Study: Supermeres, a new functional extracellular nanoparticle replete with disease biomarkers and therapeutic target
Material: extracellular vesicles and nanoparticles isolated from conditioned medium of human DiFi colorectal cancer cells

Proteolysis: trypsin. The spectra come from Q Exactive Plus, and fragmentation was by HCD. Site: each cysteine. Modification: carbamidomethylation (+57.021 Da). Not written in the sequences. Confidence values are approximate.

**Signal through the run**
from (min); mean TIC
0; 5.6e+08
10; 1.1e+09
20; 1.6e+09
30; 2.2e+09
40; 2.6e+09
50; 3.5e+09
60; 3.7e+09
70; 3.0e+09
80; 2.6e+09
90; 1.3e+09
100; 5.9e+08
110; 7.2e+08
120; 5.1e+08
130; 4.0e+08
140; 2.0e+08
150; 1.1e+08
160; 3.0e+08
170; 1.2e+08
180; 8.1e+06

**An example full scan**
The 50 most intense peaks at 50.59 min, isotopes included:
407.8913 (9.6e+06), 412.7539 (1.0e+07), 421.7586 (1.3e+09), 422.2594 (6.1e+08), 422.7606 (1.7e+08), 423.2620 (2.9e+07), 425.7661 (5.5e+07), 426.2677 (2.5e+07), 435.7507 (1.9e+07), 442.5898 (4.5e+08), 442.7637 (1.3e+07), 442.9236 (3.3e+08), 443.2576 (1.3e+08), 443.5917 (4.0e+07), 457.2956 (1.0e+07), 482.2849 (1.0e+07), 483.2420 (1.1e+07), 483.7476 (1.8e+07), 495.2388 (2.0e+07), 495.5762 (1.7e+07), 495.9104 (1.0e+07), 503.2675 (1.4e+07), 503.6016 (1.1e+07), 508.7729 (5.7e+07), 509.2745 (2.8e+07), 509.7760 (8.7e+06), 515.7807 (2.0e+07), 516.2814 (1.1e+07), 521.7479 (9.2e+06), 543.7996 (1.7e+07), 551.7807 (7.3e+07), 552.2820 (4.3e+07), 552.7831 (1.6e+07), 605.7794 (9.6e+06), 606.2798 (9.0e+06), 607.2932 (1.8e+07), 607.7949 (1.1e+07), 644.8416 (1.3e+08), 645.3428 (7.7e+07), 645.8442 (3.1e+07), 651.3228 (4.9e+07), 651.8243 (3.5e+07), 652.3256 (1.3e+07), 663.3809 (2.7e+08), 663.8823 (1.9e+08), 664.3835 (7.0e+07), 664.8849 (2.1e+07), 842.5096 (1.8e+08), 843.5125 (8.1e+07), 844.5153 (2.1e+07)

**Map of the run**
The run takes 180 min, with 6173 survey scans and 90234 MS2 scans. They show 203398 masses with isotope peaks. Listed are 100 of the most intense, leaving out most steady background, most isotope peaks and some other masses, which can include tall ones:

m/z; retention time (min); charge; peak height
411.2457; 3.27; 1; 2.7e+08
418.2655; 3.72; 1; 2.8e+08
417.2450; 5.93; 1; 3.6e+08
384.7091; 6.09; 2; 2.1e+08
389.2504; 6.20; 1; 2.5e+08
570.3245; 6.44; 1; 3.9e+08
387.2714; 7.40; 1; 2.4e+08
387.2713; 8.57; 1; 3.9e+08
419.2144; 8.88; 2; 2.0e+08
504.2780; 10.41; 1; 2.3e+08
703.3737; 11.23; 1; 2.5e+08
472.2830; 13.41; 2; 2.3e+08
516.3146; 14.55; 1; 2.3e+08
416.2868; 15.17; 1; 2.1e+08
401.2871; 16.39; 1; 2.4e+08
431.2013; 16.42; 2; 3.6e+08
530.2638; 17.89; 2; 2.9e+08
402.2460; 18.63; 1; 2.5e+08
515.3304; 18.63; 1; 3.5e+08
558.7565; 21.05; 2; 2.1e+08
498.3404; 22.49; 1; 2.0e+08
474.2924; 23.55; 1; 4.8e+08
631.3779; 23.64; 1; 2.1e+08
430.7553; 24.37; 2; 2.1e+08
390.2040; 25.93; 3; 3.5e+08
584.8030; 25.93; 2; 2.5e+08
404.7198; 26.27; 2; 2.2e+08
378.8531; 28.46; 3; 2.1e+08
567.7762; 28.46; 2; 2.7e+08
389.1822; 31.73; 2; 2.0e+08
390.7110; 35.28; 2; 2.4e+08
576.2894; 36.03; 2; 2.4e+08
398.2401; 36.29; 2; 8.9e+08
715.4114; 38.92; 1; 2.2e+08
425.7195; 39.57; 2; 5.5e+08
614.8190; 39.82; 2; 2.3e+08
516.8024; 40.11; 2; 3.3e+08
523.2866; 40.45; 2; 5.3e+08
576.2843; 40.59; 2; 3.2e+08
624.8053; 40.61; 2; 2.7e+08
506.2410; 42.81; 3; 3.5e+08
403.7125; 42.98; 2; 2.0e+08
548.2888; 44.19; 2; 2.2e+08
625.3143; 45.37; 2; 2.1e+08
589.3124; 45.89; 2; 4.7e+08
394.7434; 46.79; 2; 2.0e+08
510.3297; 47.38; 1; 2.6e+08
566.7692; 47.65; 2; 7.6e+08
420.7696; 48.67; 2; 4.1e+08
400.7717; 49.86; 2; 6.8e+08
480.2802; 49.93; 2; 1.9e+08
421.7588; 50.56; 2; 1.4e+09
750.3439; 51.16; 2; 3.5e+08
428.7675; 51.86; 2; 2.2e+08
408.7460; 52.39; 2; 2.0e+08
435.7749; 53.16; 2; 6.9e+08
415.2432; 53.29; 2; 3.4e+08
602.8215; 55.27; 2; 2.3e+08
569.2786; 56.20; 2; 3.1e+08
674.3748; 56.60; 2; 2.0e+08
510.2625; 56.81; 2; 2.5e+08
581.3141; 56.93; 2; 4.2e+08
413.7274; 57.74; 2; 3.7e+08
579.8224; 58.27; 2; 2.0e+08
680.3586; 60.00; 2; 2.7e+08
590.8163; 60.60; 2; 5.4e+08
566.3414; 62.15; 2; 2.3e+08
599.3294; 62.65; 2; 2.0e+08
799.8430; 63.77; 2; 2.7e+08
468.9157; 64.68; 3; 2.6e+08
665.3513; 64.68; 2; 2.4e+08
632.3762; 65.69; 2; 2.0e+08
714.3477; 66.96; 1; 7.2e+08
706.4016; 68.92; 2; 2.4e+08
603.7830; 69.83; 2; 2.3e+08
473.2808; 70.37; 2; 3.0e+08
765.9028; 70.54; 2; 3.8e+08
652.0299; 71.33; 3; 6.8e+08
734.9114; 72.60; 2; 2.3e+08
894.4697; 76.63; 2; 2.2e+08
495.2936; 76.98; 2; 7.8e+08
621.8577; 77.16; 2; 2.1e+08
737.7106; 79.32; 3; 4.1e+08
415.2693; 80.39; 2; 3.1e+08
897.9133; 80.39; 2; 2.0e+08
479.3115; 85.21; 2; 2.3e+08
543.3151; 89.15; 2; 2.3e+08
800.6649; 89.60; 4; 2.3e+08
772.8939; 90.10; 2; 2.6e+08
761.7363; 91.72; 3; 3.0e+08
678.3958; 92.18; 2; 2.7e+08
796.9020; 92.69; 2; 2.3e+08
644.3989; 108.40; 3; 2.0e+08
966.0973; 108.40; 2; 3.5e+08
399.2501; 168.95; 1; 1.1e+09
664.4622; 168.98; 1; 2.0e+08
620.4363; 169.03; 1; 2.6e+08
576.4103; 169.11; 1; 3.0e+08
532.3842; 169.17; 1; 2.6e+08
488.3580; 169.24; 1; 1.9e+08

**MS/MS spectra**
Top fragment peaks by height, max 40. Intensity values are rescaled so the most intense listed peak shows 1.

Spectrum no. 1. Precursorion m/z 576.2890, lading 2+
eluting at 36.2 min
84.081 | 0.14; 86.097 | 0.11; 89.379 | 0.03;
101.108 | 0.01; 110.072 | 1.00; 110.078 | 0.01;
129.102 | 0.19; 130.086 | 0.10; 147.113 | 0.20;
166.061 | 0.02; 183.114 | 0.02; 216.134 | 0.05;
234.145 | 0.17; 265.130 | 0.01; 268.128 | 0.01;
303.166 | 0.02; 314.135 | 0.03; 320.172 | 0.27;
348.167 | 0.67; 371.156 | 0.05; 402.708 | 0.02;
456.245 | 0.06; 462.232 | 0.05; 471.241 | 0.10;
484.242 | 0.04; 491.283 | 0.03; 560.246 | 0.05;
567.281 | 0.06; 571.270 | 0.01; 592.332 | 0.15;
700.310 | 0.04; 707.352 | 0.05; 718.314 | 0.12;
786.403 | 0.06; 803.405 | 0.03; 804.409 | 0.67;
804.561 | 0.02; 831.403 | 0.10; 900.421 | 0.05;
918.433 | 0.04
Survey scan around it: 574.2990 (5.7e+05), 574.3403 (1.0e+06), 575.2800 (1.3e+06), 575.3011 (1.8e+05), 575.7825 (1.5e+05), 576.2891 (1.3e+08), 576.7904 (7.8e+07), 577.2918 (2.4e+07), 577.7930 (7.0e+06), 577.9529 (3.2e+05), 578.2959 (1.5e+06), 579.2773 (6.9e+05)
Rank 1: (-17.03)-QVHPDTGISSK
ID confidence: firm, 99%
Could also be: nothing close
Assigned peaks:
- 110.072: immonium H
- 804.409: y8
- 348.167: b3
- 320.172: a3
- 147.113: y1
- 129.102: y1-H2O
- 234.145: y2
- 592.332: y6
- 84.081: immonium K-NH3
- 718.314: b7
- 86.097: immonium L/I
- 130.086: y1-NH3
- 831.403: b8
- 471.241: y9 2+
- 567.281: prec-H2O 2+
- 786.403: y8-H2O
- 900.421: b9-H2O
- 462.232: y9-H2O 2+
- 560.246: b5
- 216.134: y2-H2O
- 371.156: int PDTG
- 707.352: y7
- 484.242: int PDTGI
- 918.433: b9
- 700.310: b7-H2O
- 314.135: int PDT
- 491.283: y5
- 803.405: a8
- 402.708: y8 2+
- 183.114: a2
- 303.166: y3-H2O
- 571.270: int PDTGIS
- 101.108: immonium K

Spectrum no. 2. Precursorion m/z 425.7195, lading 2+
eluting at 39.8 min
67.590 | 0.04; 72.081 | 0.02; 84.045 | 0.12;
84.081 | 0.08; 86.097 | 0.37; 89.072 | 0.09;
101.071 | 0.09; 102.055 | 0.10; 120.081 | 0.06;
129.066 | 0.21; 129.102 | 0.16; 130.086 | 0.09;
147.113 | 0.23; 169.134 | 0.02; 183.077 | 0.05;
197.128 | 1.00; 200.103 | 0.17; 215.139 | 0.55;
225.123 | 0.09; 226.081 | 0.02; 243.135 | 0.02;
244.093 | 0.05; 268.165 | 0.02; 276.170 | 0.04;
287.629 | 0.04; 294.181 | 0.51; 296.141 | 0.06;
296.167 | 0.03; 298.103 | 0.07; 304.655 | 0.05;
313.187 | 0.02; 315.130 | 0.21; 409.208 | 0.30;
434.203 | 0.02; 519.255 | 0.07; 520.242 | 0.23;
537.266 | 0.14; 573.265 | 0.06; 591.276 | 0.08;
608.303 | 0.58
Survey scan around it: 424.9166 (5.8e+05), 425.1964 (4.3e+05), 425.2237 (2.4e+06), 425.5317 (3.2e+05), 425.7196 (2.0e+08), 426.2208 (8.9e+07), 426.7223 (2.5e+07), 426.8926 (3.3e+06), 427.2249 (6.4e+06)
Rank 1: EIAQDFK
ID confidence: firm, 98%
Could also be: nothing close
Assigned peaks:
- 608.303: y5
- 215.139: a2
- 294.181: y2
- 86.097: immonium L/I
- 409.208: y3
- 147.113: y1
- 520.242: y4-NH3
- 315.130: int AQD
- 200.103: int AQ
- 129.102: y1-H2O
- 537.266: y4
- 84.045: immonium E-H2O
- 102.055: a1
- 101.071: immonium Q
- 225.123: b2-H2O
- 130.086: y1-NH3
- 591.276: y5-NH3
- 84.081: immonium K-NH3
- 519.255: y4-H2O
- 120.081: immonium F
- 296.141: y5-NH3 2+
- 244.093: int QD
- 304.655: y5 2+
- 276.170: y2-H2O
- 243.135: b2
- 313.187: int IAQ

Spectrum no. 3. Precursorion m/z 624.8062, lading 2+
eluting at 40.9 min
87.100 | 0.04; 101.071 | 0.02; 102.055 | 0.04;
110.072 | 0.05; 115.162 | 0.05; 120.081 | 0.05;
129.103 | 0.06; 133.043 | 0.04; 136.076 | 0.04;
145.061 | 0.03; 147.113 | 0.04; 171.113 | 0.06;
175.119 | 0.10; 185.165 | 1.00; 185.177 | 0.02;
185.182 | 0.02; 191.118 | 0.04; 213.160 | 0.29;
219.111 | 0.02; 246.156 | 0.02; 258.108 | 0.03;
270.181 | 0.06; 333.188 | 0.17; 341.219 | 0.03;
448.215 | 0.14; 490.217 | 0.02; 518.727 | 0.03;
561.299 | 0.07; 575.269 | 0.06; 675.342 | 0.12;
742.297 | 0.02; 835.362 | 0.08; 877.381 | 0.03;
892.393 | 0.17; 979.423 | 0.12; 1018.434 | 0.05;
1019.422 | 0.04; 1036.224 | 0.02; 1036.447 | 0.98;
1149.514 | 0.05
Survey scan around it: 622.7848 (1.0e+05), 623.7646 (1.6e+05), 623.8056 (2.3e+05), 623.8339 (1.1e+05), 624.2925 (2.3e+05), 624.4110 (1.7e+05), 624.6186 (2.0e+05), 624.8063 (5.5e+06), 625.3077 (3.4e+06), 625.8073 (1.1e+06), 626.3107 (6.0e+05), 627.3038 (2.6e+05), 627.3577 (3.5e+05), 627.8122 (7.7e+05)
Rank 1: VIGSGCNLDSAR
ID confidence: firm, 99%
Could also be: nothing close
Assigned peaks:
- 185.165: a2
- 1036.447: y10
- 213.160: b2
- 892.393: y8
- 333.188: y3
- 448.215: y4
- 675.342: y6
- 979.423: y9
- 175.119: y1
- 561.299: y5
- 270.181: b3
- 575.269: y11 2+
- 171.113: int IG
- 1018.434: y10-H2O
- 133.043: immonium C(cam)
- 1019.422: y10-NH3
- 145.061: int GS
- 518.727: y10 2+
- 246.156: y2
- 490.217: y9 2+

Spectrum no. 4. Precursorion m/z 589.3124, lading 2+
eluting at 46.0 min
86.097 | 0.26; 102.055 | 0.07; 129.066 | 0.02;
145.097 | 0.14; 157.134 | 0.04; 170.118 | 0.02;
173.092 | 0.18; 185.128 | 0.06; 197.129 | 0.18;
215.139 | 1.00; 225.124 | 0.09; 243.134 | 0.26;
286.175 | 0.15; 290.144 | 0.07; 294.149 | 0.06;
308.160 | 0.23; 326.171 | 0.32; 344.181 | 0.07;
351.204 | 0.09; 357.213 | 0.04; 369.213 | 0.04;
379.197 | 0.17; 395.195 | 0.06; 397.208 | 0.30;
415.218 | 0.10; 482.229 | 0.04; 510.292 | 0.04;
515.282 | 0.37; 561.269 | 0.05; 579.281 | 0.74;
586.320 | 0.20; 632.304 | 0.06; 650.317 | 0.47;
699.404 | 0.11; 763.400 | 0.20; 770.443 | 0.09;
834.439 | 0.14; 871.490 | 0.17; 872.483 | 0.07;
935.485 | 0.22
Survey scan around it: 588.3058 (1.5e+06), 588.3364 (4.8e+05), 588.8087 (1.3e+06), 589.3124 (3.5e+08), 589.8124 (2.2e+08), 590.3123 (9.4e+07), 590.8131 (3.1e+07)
Rank 1: EITALAPSTM(+15.99)K
ID confidence: firm, 99%
Could also be: nothing close
Assigned peaks:
- 215.139: a2
- 579.281: y5
- 650.317: y6
- 515.282: y5-CH4SO
- 326.171: b3-H2O
- 397.208: b4-H2O
- 243.134: b2
- 86.097: immonium L/I
- 935.485: y9
- 586.320: y6-CH4SO
- 763.400: y7
- 173.092: int TA
- 871.490: y9-CH4SO
- 286.175: int ITA
- 145.097: int TA-CO
- 834.439: y8
- 699.404: y7-CH4SO
- 415.218: b4
- 225.124: b2-H2O
- 770.443: y8-CH4SO
- 102.055: a1
- 290.144: y5 2+
- 344.181: b3
- 294.149: y2
- 185.128: int AL
- 395.195: y3
- 632.304: y6-H2O
- 561.269: y5-H2O
- 369.213: int LAPS
- 357.213: int TALA
- 482.229: y4
- 510.292: b5-H2O
- 157.134: int AL-CO

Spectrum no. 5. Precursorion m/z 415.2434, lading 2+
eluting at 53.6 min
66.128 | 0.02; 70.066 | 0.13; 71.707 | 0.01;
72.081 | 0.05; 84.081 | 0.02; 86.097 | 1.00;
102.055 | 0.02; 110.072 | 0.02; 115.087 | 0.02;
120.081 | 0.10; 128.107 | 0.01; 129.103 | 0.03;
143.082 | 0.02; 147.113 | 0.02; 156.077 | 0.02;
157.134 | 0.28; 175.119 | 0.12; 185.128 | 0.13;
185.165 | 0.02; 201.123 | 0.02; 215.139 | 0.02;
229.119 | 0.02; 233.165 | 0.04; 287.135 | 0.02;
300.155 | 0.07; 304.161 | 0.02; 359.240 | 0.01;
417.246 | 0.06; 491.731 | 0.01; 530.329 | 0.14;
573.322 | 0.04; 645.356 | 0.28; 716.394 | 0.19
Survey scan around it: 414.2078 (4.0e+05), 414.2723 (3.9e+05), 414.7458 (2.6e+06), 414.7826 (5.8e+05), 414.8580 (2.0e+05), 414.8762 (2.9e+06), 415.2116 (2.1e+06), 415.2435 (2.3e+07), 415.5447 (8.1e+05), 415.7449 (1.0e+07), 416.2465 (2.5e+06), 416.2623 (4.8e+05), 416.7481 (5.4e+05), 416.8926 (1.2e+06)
Rank 1: LADLIER
ID confidence: firm, 99%
Could also be: nothing close
Assigned peaks:
- 86.097: immonium L/I
- 157.134: a2
- 645.356: y5
- 716.394: y6
- 530.329: y4
- 185.128: b2
- 175.119: y1
- 300.155: b3
- 417.246: y3
- 304.161: y2
- 201.123: int DL-CO
- 287.135: y2-NH3
- 102.055: immonium E
- 229.119: int DL

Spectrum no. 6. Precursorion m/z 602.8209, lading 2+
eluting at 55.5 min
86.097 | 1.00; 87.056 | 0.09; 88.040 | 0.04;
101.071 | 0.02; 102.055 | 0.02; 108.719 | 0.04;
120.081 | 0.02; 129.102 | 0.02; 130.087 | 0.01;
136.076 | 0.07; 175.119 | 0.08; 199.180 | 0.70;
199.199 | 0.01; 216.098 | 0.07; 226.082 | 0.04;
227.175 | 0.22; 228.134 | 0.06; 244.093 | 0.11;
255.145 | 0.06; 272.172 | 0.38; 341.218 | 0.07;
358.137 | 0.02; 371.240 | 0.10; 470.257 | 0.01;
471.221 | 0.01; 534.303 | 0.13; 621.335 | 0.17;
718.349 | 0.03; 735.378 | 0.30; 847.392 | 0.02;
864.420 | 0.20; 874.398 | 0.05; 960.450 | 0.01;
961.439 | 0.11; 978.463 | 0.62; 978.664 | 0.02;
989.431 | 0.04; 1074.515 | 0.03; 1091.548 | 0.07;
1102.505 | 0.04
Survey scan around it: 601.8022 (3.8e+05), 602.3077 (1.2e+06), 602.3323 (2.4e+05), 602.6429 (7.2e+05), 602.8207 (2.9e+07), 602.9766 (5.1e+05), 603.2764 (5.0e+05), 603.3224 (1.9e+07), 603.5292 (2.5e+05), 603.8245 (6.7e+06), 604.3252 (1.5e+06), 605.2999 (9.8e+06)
Rank 1: LLNENSYVPR
ID confidence: firm, 99%
Could also be: nothing close
Assigned peaks:
- 86.097: immonium L/I
- 199.180: a2
- 978.463: y8
- 272.172: y2
- 735.378: y6
- 227.175: b2
- 864.420: y7
- 621.335: y5
- 534.303: y4
- 244.093: int NE
- 961.439: y8-NH3
- 371.240: y3
- 87.056: immonium N
- 175.119: y1
- 216.098: int NE-CO
- 1091.548: y9
- 341.218: b3
- 136.076: immonium Y
- 228.134: int LN
- 255.145: y2-NH3
- 226.082: int NE-H2O
- 718.349: y6-NH3
- 1074.515: y9-NH3
- 847.392: y7-NH3
- 358.137: int NEN
- 102.055: immonium E
- 960.450: y8-H2O
- 471.221: int LNEN
- 470.257: b4

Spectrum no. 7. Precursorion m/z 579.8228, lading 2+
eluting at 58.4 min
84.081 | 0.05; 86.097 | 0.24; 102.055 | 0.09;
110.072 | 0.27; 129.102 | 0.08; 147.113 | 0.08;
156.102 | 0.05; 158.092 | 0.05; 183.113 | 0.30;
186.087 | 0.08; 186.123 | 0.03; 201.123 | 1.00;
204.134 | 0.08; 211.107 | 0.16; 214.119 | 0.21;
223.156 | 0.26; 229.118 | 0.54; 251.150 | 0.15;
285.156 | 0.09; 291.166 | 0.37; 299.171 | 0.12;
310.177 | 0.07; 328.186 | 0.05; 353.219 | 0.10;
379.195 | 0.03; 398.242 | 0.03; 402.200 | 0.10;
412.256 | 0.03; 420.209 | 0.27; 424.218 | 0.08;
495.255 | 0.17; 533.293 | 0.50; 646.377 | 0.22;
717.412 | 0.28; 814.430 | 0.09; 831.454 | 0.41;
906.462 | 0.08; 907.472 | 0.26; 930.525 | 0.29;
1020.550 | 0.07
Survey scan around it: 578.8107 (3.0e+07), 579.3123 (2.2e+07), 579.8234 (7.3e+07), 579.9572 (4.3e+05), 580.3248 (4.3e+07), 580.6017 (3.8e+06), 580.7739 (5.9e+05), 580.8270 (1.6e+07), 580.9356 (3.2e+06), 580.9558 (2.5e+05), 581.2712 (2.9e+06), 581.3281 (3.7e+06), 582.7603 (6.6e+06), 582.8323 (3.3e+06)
Rank 1: EVVNAIIESGK
ID confidence: firm, 99%
Could also be: nothing close
Assigned peaks:
- 201.123: a2
- 229.118: b2
- 533.293: y5
- 831.454: y8
- 291.166: y3
- 930.525: y9
- 717.412: y7
- 420.209: y4
- 86.097: immonium L/I
- 646.377: y6
- 214.119: int VN
- 495.255: b5-H2O
- 211.107: b2-H2O
- 299.171: int NAI
- 402.200: y4-H2O
- 814.430: y8-NH3
- 285.156: int VNA
- 102.055: a1
- 204.134: y2
- 147.113: y1
- 129.102: y1-H2O
- 424.218: b4-H2O
- 186.087: int NA
- 310.177: b3-H2O
- 158.092: int NA-CO
- 328.186: b3
- 84.081: immonium K-NH3
- 186.123: y2-H2O
- 398.242: int VNAI
- 412.256: int NAII

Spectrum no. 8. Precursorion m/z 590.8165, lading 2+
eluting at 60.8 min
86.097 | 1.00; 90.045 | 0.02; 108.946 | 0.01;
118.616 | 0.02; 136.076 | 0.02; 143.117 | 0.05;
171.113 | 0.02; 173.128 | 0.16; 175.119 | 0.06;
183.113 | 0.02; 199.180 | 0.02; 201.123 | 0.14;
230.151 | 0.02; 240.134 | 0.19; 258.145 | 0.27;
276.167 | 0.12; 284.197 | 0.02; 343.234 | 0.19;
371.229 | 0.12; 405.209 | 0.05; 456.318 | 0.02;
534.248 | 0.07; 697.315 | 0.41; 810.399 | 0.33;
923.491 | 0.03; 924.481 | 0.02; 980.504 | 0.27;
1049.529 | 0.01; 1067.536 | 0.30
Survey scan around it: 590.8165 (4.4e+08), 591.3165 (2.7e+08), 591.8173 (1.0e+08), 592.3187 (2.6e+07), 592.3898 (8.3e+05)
Rank 1: ISGLIYEETR
ID confidence: firm, 99%
Could also be: nothing close
Assigned peaks:
- 86.097: immonium L/I
- 697.315: y5
- 810.399: y6
- 1067.536: y9
- 258.145: b3
- 980.504: y8
- 240.134: b3-H2O
- 343.234: a4
- 173.128: a2
- 201.123: b2
- 371.229: b4
- 276.167: y2
- 534.248: y4
- 175.119: y1
- 405.209: y3
- 143.117: int GL-CO
- 923.491: y7
- 183.113: b2-H2O
- 230.151: a3
- 171.113: int GL
- 284.197: int GLI
- 136.076: immonium Y
- 1049.529: y9-H2O

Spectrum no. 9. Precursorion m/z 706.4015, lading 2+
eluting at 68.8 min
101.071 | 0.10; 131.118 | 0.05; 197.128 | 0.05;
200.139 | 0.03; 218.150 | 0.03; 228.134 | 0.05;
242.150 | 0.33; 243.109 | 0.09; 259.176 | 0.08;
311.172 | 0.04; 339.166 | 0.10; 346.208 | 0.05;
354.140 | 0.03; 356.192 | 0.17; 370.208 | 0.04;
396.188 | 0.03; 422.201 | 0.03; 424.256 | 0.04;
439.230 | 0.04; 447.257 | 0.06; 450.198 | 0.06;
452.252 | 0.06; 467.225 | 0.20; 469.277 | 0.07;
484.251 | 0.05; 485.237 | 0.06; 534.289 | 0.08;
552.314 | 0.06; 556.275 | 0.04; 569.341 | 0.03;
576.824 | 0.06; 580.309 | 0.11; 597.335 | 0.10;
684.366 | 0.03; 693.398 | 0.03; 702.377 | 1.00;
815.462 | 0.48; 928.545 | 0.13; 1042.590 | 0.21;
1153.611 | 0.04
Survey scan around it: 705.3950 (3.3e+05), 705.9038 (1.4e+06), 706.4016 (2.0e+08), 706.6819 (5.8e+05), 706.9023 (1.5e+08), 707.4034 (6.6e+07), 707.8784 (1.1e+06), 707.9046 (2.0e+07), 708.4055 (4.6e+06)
Rank 1: GALQNIIPASTGAAK
ID confidence: firm, 99%
Could also be: nothing close
Assigned peaks:
- 702.377: y8
- 815.462: y9
- 242.150: b3
- 1042.590: y11
- 467.225: b5-NH3
- 356.192: int LQN
- 928.545: y10
- 580.309: b6-NH3
- 101.071: a2
- 597.335: b6
- 243.109: int QN
- 534.289: y6
- 469.277: int LQNI
- 576.824: y12-H2O 2+
- 485.237: int PASTGA
- 447.257: y5
- 346.208: y4
- 228.134: int NI
- 484.251: b5
- 1153.611: y12-NH3
- 370.208: b4
- 684.366: y8-H2O
- 200.139: y2-H2O
- 569.341: a6
- 693.398: b7-NH3
- 218.150: y2

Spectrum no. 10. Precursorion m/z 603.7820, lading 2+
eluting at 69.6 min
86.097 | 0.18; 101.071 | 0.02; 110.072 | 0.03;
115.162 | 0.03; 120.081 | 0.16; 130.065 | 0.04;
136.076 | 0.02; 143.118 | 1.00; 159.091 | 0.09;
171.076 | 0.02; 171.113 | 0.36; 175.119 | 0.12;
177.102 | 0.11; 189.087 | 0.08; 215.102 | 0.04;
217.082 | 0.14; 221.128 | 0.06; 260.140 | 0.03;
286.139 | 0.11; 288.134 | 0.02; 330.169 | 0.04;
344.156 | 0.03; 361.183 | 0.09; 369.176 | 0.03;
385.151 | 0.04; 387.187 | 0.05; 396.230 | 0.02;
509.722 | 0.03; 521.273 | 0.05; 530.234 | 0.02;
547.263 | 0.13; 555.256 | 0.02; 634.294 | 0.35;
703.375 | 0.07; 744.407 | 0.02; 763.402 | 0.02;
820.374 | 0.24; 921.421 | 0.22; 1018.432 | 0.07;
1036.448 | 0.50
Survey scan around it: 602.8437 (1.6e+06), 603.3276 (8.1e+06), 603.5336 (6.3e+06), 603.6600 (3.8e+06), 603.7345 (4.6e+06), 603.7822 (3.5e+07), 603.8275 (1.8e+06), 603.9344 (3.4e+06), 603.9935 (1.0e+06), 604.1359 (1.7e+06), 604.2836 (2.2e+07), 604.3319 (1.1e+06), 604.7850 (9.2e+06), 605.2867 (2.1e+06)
Rank 1: AVDTWSWGER
ID confidence: firm, 99%
Could also be: nothing close
Assigned peaks:
- 143.118: a2
- 1036.448: y8
- 171.113: b2
- 634.294: y5
- 820.374: y6
- 921.421: y7
- 217.082: int DT
- 547.263: y4
- 175.119: y1
- 286.139: b3
- 159.091: immonium W
- 361.183: y3
- 189.087: int DT-CO
- 1018.432: y8-H2O
- 387.187: b4
- 215.102: int VD
- 344.156: y3-NH3
- 509.722: y8-H2O 2+
- 369.176: b4-H2O
- 260.140: int TW-CO
- 288.134: int TW
- 530.234: y4-NH3
- 555.256: b5-H2O

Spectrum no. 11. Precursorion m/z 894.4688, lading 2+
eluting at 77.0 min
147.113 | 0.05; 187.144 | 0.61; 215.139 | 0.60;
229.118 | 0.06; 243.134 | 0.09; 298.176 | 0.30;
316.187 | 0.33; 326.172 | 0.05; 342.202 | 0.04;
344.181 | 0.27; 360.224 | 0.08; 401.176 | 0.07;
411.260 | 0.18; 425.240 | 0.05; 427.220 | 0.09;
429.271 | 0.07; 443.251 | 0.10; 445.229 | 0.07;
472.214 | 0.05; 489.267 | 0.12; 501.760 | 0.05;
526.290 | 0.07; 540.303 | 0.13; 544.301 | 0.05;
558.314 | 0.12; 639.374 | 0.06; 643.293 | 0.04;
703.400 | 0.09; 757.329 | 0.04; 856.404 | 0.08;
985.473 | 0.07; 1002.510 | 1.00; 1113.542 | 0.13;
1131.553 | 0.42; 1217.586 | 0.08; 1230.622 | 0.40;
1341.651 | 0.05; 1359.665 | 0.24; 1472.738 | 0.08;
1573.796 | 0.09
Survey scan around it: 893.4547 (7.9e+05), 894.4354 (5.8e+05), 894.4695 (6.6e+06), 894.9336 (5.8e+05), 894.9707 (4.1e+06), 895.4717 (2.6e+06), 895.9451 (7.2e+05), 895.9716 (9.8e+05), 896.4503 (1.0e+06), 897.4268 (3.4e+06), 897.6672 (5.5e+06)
Rank 1: TITLEVEPSDTIENVK
ID confidence: firm, 99%
Could also be: nothing close
Assigned peaks:
- 1002.510: y9
- 187.144: a2
- 215.139: b2
- 1131.553: y10
- 1230.622: y11
- 316.187: b3
- 298.176: b3-H2O
- 344.181: int TLE
- 1359.665: y12
- 411.260: b4-H2O
- 540.303: b5-H2O
- 1113.542: y10-H2O
- 558.314: b5
- 489.267: y4
- 443.251: int TLEV
- 703.400: y6
- 243.134: int LE
- 1573.796: y14
- 1472.738: y13
- 360.224: y3
- 429.271: b4
- 639.374: b6-H2O
- 229.118: int EV
- 1341.651: y12-H2O
- 326.172: int VEP
- 501.760: y9 2+
- 147.113: y1
- 643.293: int PSDTIE
- 342.202: int LEV

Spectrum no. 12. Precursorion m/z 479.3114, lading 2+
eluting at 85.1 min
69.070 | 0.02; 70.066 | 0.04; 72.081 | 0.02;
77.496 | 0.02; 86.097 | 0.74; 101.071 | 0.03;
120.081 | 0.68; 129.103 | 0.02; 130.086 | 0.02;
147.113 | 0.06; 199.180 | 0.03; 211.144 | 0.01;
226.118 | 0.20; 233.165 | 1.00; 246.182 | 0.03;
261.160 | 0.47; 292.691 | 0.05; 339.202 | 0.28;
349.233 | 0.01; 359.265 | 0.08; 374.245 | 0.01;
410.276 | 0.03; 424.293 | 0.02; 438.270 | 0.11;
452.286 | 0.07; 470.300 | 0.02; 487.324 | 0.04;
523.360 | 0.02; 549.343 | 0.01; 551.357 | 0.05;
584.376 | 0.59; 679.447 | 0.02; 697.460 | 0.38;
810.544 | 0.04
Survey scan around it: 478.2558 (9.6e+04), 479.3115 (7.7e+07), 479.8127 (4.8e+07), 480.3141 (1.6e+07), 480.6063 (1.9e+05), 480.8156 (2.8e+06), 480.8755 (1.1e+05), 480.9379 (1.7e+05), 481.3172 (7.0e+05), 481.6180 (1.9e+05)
Rank 1: FIIPQIVK
ID confidence: firm, 99%
Could also be: nothing close
Assigned peaks:
- 233.165: a2
- 86.097: immonium L/I
- 120.081: immonium F
- 584.376: y5
- 261.160: b2
- 697.460: y6
- 339.202: int IPQ
- 226.118: int PQ
- 438.270: int PQIV
- 359.265: y3
- 452.286: int IIPQ
- 147.113: y1
- 292.691: y5 2+
- 487.324: y4
- 70.066: immonium P
- 810.544: y7
- 101.071: immonium Q
- 246.182: y2
- 129.103: y1-H2O
- 130.086: y1-NH3
- 72.081: immonium V
- 470.300: prec-H2O 2+
- 211.144: int IP
- 349.233: y6 2+
- 374.245: b3

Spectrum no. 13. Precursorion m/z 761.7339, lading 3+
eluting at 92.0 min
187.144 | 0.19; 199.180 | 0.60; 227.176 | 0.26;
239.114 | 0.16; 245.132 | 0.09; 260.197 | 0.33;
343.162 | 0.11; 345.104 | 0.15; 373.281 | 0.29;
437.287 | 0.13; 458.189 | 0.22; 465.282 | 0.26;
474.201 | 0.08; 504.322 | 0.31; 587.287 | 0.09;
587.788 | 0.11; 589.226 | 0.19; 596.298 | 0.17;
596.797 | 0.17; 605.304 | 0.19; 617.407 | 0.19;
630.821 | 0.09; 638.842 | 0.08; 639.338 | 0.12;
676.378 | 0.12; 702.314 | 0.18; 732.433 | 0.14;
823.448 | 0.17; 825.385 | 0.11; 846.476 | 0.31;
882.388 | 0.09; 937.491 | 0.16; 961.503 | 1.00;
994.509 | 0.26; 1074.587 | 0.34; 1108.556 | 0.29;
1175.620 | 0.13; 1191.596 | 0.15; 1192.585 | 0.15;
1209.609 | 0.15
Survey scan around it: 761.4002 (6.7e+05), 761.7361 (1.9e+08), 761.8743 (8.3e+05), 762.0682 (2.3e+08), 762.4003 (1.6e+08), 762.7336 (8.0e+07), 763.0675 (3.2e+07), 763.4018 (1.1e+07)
Rank 1: IITHPNFNGNTLDNDIMLIK
ID confidence: firm, 99%
Could also be: nothing close
Assigned peaks:
- 961.503: y8
- 199.180: a2
- 1074.587: y9
- 260.197: y2
- 504.322: y4
- 846.476: y7
- 373.281: y3
- 1108.556: b10
- 465.282: b4
- 994.509: b9
- 227.176: b2
- 458.189: int LDND
- 187.144: y3 2+
- 605.304: b11 2+
- 617.407: y5
- 596.797: b11-NH3 2+
- 823.448: b7
- 596.298: b11-H2O 2+
- 937.491: b8
- 239.114: int TH
- 1209.609: b11
- 1191.596: b11-H2O
- 1192.585: b11-NH3
- 345.104: int DND
- 732.433: y6
- 437.287: a4
- 676.378: b6
- 343.162: int LDN
- 825.385: b15-NH3 2+
- 245.132: int IM
- 474.201: int NDIM

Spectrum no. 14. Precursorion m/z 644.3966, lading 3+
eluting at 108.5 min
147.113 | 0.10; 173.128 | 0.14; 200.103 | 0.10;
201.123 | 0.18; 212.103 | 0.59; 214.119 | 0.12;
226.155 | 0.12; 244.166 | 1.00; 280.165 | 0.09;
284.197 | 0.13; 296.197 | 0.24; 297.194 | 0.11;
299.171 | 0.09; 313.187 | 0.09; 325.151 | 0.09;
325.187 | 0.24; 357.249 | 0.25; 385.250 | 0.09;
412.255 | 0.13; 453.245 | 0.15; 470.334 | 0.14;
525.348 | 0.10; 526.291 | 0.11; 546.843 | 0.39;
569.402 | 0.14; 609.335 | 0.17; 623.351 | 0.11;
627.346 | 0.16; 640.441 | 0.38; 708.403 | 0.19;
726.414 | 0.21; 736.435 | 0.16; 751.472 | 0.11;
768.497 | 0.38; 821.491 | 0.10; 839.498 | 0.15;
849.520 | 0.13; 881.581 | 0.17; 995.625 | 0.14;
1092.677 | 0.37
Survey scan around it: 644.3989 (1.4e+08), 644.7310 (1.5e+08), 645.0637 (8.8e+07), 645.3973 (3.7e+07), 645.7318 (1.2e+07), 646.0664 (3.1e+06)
Rank 1: VTIAQGGVLPNIQAVLLPK
ID confidence: firm, 99%
Could also be: nothing close
Assigned peaks:
- 244.166: y2
- 212.103: int PN
- 546.843: y10 2+
- 768.497: y7
- 640.441: y6
- 1092.677: y10
- 357.249: y3
- 325.187: int LPN
- 296.197: b3-H2O
- 726.414: b8
- 708.403: b8-H2O
- 201.123: b2
- 881.581: y8
- 609.335: b7-H2O
- 627.346: b7
- 839.498: b9
- 453.245: int PNIQ
- 995.625: y9
- 569.402: y5
- 173.128: a2
- 470.334: y4
- 284.197: int AVL
- 412.255: int IQAV
- 226.155: y2-H2O
- 214.119: int GGV
- 623.351: int PNIQAV
- 751.472: y7-NH3
- 147.113: y1
- 200.103: int AQ
- 821.491: b9-H2O
- 313.187: int IAQ
- 299.171: int QAV

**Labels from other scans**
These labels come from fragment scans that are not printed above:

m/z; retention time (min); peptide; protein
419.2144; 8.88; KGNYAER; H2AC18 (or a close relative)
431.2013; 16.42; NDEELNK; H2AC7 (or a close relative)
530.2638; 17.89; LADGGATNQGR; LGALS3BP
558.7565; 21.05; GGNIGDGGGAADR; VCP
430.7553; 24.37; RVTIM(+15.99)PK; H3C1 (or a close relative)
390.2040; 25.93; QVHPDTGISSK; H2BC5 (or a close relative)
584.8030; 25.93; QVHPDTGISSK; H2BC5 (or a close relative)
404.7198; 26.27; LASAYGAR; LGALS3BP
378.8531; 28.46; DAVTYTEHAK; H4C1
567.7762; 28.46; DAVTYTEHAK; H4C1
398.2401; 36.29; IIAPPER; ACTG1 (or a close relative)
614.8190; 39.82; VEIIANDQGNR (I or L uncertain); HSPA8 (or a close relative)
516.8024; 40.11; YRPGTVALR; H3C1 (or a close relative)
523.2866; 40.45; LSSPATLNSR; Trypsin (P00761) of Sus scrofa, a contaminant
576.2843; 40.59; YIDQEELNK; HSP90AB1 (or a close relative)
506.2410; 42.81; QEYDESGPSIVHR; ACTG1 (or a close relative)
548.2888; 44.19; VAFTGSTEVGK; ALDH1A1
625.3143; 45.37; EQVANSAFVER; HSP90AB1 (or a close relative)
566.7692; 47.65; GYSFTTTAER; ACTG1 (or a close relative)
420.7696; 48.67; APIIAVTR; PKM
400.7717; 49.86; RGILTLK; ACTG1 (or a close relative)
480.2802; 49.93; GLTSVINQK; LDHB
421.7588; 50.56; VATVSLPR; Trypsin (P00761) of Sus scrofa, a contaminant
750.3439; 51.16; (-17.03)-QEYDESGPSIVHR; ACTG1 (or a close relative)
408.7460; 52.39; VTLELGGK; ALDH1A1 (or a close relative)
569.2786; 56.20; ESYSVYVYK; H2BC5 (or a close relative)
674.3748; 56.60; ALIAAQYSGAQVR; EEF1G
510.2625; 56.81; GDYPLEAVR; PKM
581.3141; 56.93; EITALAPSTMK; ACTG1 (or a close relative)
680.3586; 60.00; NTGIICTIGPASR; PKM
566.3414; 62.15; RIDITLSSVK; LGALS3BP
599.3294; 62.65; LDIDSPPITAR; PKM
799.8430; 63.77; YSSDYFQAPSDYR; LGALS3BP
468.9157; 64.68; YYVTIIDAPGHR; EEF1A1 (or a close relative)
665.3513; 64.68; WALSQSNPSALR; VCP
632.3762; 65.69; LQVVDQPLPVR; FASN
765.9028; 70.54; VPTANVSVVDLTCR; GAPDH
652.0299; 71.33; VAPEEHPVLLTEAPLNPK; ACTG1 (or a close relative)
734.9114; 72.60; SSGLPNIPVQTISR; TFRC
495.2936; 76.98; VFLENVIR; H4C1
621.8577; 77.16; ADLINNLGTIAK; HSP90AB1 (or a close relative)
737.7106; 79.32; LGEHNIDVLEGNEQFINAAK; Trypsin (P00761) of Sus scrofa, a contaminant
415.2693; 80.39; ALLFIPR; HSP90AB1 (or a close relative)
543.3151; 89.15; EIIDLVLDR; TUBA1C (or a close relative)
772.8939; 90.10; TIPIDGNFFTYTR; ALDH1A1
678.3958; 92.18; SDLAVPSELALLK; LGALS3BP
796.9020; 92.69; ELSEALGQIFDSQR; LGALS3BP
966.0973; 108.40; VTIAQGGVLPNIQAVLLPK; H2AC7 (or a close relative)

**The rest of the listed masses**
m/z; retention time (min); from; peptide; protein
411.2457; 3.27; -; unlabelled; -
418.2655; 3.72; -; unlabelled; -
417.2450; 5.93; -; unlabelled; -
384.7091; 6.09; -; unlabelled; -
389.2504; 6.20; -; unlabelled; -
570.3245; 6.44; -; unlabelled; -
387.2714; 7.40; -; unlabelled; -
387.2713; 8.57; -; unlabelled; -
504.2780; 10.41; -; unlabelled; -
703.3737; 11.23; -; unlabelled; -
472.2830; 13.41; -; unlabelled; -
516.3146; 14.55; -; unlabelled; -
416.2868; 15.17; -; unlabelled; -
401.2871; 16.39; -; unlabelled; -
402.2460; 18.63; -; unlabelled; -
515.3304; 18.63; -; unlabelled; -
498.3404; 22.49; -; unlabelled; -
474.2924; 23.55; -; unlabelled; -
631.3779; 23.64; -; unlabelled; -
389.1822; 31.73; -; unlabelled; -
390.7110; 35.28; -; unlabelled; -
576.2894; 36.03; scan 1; (-17.03)-QVHPDTGISSK; H2BC5 (or a close relative)
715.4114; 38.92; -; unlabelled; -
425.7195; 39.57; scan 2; EIAQDFK; H3C1 (or a close relative)
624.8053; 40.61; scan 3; VIGSGCNLDSAR; LDHA (or a close relative)
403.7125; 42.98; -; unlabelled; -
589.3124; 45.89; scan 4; EITALAPSTM(+15.99)K; ACTG1 (or a close relative)
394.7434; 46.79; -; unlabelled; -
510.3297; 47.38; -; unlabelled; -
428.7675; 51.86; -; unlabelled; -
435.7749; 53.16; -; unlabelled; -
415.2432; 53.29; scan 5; LADLIER; ALDH1A1 (or a close relative)
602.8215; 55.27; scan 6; LLNENSYVPR; TFRC
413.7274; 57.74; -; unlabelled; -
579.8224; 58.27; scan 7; EVVNAIIESGK; LANCL2
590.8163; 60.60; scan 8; ISGLIYEETR; H4C1
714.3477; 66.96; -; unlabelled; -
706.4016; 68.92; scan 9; GALQNIIPASTGAAK; GAPDH
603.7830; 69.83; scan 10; AVDTWSWGER; LGALS3BP
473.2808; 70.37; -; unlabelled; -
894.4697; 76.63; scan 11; TITLEVEPSDTIENVK; UBA52 (or a close relative)
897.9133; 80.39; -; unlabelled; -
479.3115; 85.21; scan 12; FIIPQIVK; LDHB
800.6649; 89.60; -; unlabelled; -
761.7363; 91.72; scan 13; IITHPNFNGNTLDNDIMLIK; Trypsin (P00761) of Sus scrofa, a contaminant
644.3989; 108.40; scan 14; VTIAQGGVLPNIQAVLLPK; H2AC7 (or a close relative)
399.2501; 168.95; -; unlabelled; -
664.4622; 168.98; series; likely a PEG-type polymer or detergent, one of a series 44.026 Da apart in neutral mass; -
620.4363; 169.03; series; likely a PEG-type polymer or detergent, one of a series 44.026 Da apart in neutral mass; -
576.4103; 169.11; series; likely a PEG-type polymer or detergent, one of a series 44.026 Da apart in neutral mass; -
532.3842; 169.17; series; likely a PEG-type polymer or detergent, one of a series 44.026 Da apart in neutral mass; -
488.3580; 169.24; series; likely a PEG-type polymer or detergent, one of a series 44.026 Da apart in neutral mass; -

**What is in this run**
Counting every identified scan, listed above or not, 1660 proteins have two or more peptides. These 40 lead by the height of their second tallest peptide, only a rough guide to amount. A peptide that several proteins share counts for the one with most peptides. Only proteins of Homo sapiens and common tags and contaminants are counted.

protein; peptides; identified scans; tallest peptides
Actin, cytoplasmic 2 (ACTG1, P63261); 45; 648; 8.9e+08 8.0e+08 7.8e+08
Histone H2A type 1-D (H2AC7, P20671) (or a close relative); 10; 54; 1.1e+09 7.5e+08 3.6e+08
Histone H2B type 1-D (H2BC5, P58876) (or a close relative); 10; 61; 8.2e+08 6.4e+08 6.3e+08
Histone H3.1 (H3C1, P68431); 10; 44; 7.0e+08 5.5e+08 3.3e+08
Histone H4 (H4C1, P62805); 14; 82; 7.8e+08 5.4e+08 4.5e+08
Trypsin (P00761, Sus scrofa), a common contaminant; 18; 126; 1.4e+09 5.3e+08 4.1e+08
Elongation factor 1-alpha 1 (EEF1A1, P68104) (or a close relative); 31; 195; 4.0e+08 3.4e+08 2.6e+08
Heat shock protein HSP 90-beta (HSP90AB1, P08238); 68; 526; 4.5e+08 3.2e+08 3.1e+08
Pyruvate kinase PKM (PKM, P14618); 56; 603; 4.1e+08 3.1e+08 2.7e+08
Galectin-3-binding protein (LGALS3BP, Q08380); 30; 204; 2.9e+08 2.7e+08 2.7e+08
Aldehyde dehydrogenase 1A1 (ALDH1A1, P00352); 39; 273; 3.4e+08 2.6e+08 2.2e+08
L-lactate dehydrogenase B chain (LDHB, P07195); 23; 103; 2.9e+08 2.5e+08 2.3e+08
Transitional endoplasmic reticulum ATPase (VCP, P55072); 76; 398; 2.4e+08 2.4e+08 2.1e+08
Glyceraldehyde-3-phosphate dehydrogenase (GAPDH, P04406); 27; 206; 3.8e+08 2.4e+08 1.7e+08
Transferrin receptor protein 1 (TFRC, P02786); 49; 167; 2.3e+08 2.3e+08 1.9e+08
Heat shock cognate 71 kDa protein (HSPA8, P11142); 53; 167; 2.3e+08 2.1e+08 1.5e+08
Tubulin alpha-1C chain (TUBA1C, Q9BQE3); 31; 228; 2.3e+08 2.0e+08 1.8e+08
Fatty acid synthase (FASN, P49327); 147; 629; 2.0e+08 1.8e+08 1.5e+08
L-lactate dehydrogenase A chain (LDHA, P00338); 28; 107; 2.7e+08 1.8e+08 1.8e+08
Heat shock protein HSP 90-alpha (HSP90AA1, P07900); 38; 131; 1.8e+08 1.7e+08 1.6e+08
LanC-like protein 2 (LANCL2, Q9NS86); 26; 96; 2.0e+08 1.5e+08 1.2e+08
Adenosylhomocysteinase (AHCY, P23526); 29; 66; 2.0e+08 1.5e+08 1.1e+08
Elongation factor 2 (EEF2, P13639); 62; 327; 1.6e+08 1.4e+08 1.3e+08
Elongation factor 1-gamma (EEF1G, P26641); 35; 116; 2.0e+08 1.4e+08 1.3e+08
Transforming growth factor-beta-induced protein ig-h3 (TGFBI, Q15582); 41; 420; 1.3e+08 1.1e+08 9.3e+07
Proteasome subunit alpha type-1 (PSMA1, P25786); 26; 73; 1.6e+08 1.1e+08 9.7e+07
Proteasome subunit beta type-1 (PSMB1, P20618); 14; 68; 1.1e+08 1.1e+08 8.9e+07
Proteasome subunit alpha type-4 (PSMA4, P25789); 19; 43; 1.2e+08 1.1e+08 8.5e+07
14-3-3 protein eta (YWHAH, Q04917); 19; 27; 1.4e+08 1.0e+08 8.7e+07
GTP-binding nuclear protein Ran (RAN, P62826); 11; 17; 1.3e+08 1.0e+08 8.0e+07
Tubulin beta-4B chain (TUBB4B, P68371); 35; 158; 1.0e+08 9.9e+07 9.1e+07
Proteasome subunit beta type-6 (PSMB6, P28072); 10; 37; 1.0e+08 9.8e+07 9.8e+07
Fructose-bisphosphate aldolase A (ALDOA, P04075); 28; 73; 1.2e+08 9.4e+07 7.8e+07
Thrombospondin-1 (THBS1, P07996); 57; 129; 1.0e+08 9.2e+07 7.8e+07
Proteasome subunit beta type-4 (PSMB4, P28070); 8; 32; 1.1e+08 9.2e+07 5.6e+07
Diamine oxidase [copper-containing] (AOC1, P19801); 30; 107; 9.3e+07 8.8e+07 7.8e+07
Cofilin-1 (CFL1, P23528); 16; 28; 1.3e+08 8.8e+07 2.2e+07
Proteasome subunit alpha type-5 (PSMA5, P28066); 10; 19; 9.3e+07 8.8e+07 5.5e+07
Proteasome subunit alpha type-6 (PSMA6, P60900); 19; 75; 1.7e+08 8.4e+07 7.9e+07
Proteasome subunit alpha type-7 (PSMA7, O14818); 23; 72; 1.2e+08 8.3e+07 7.4e+07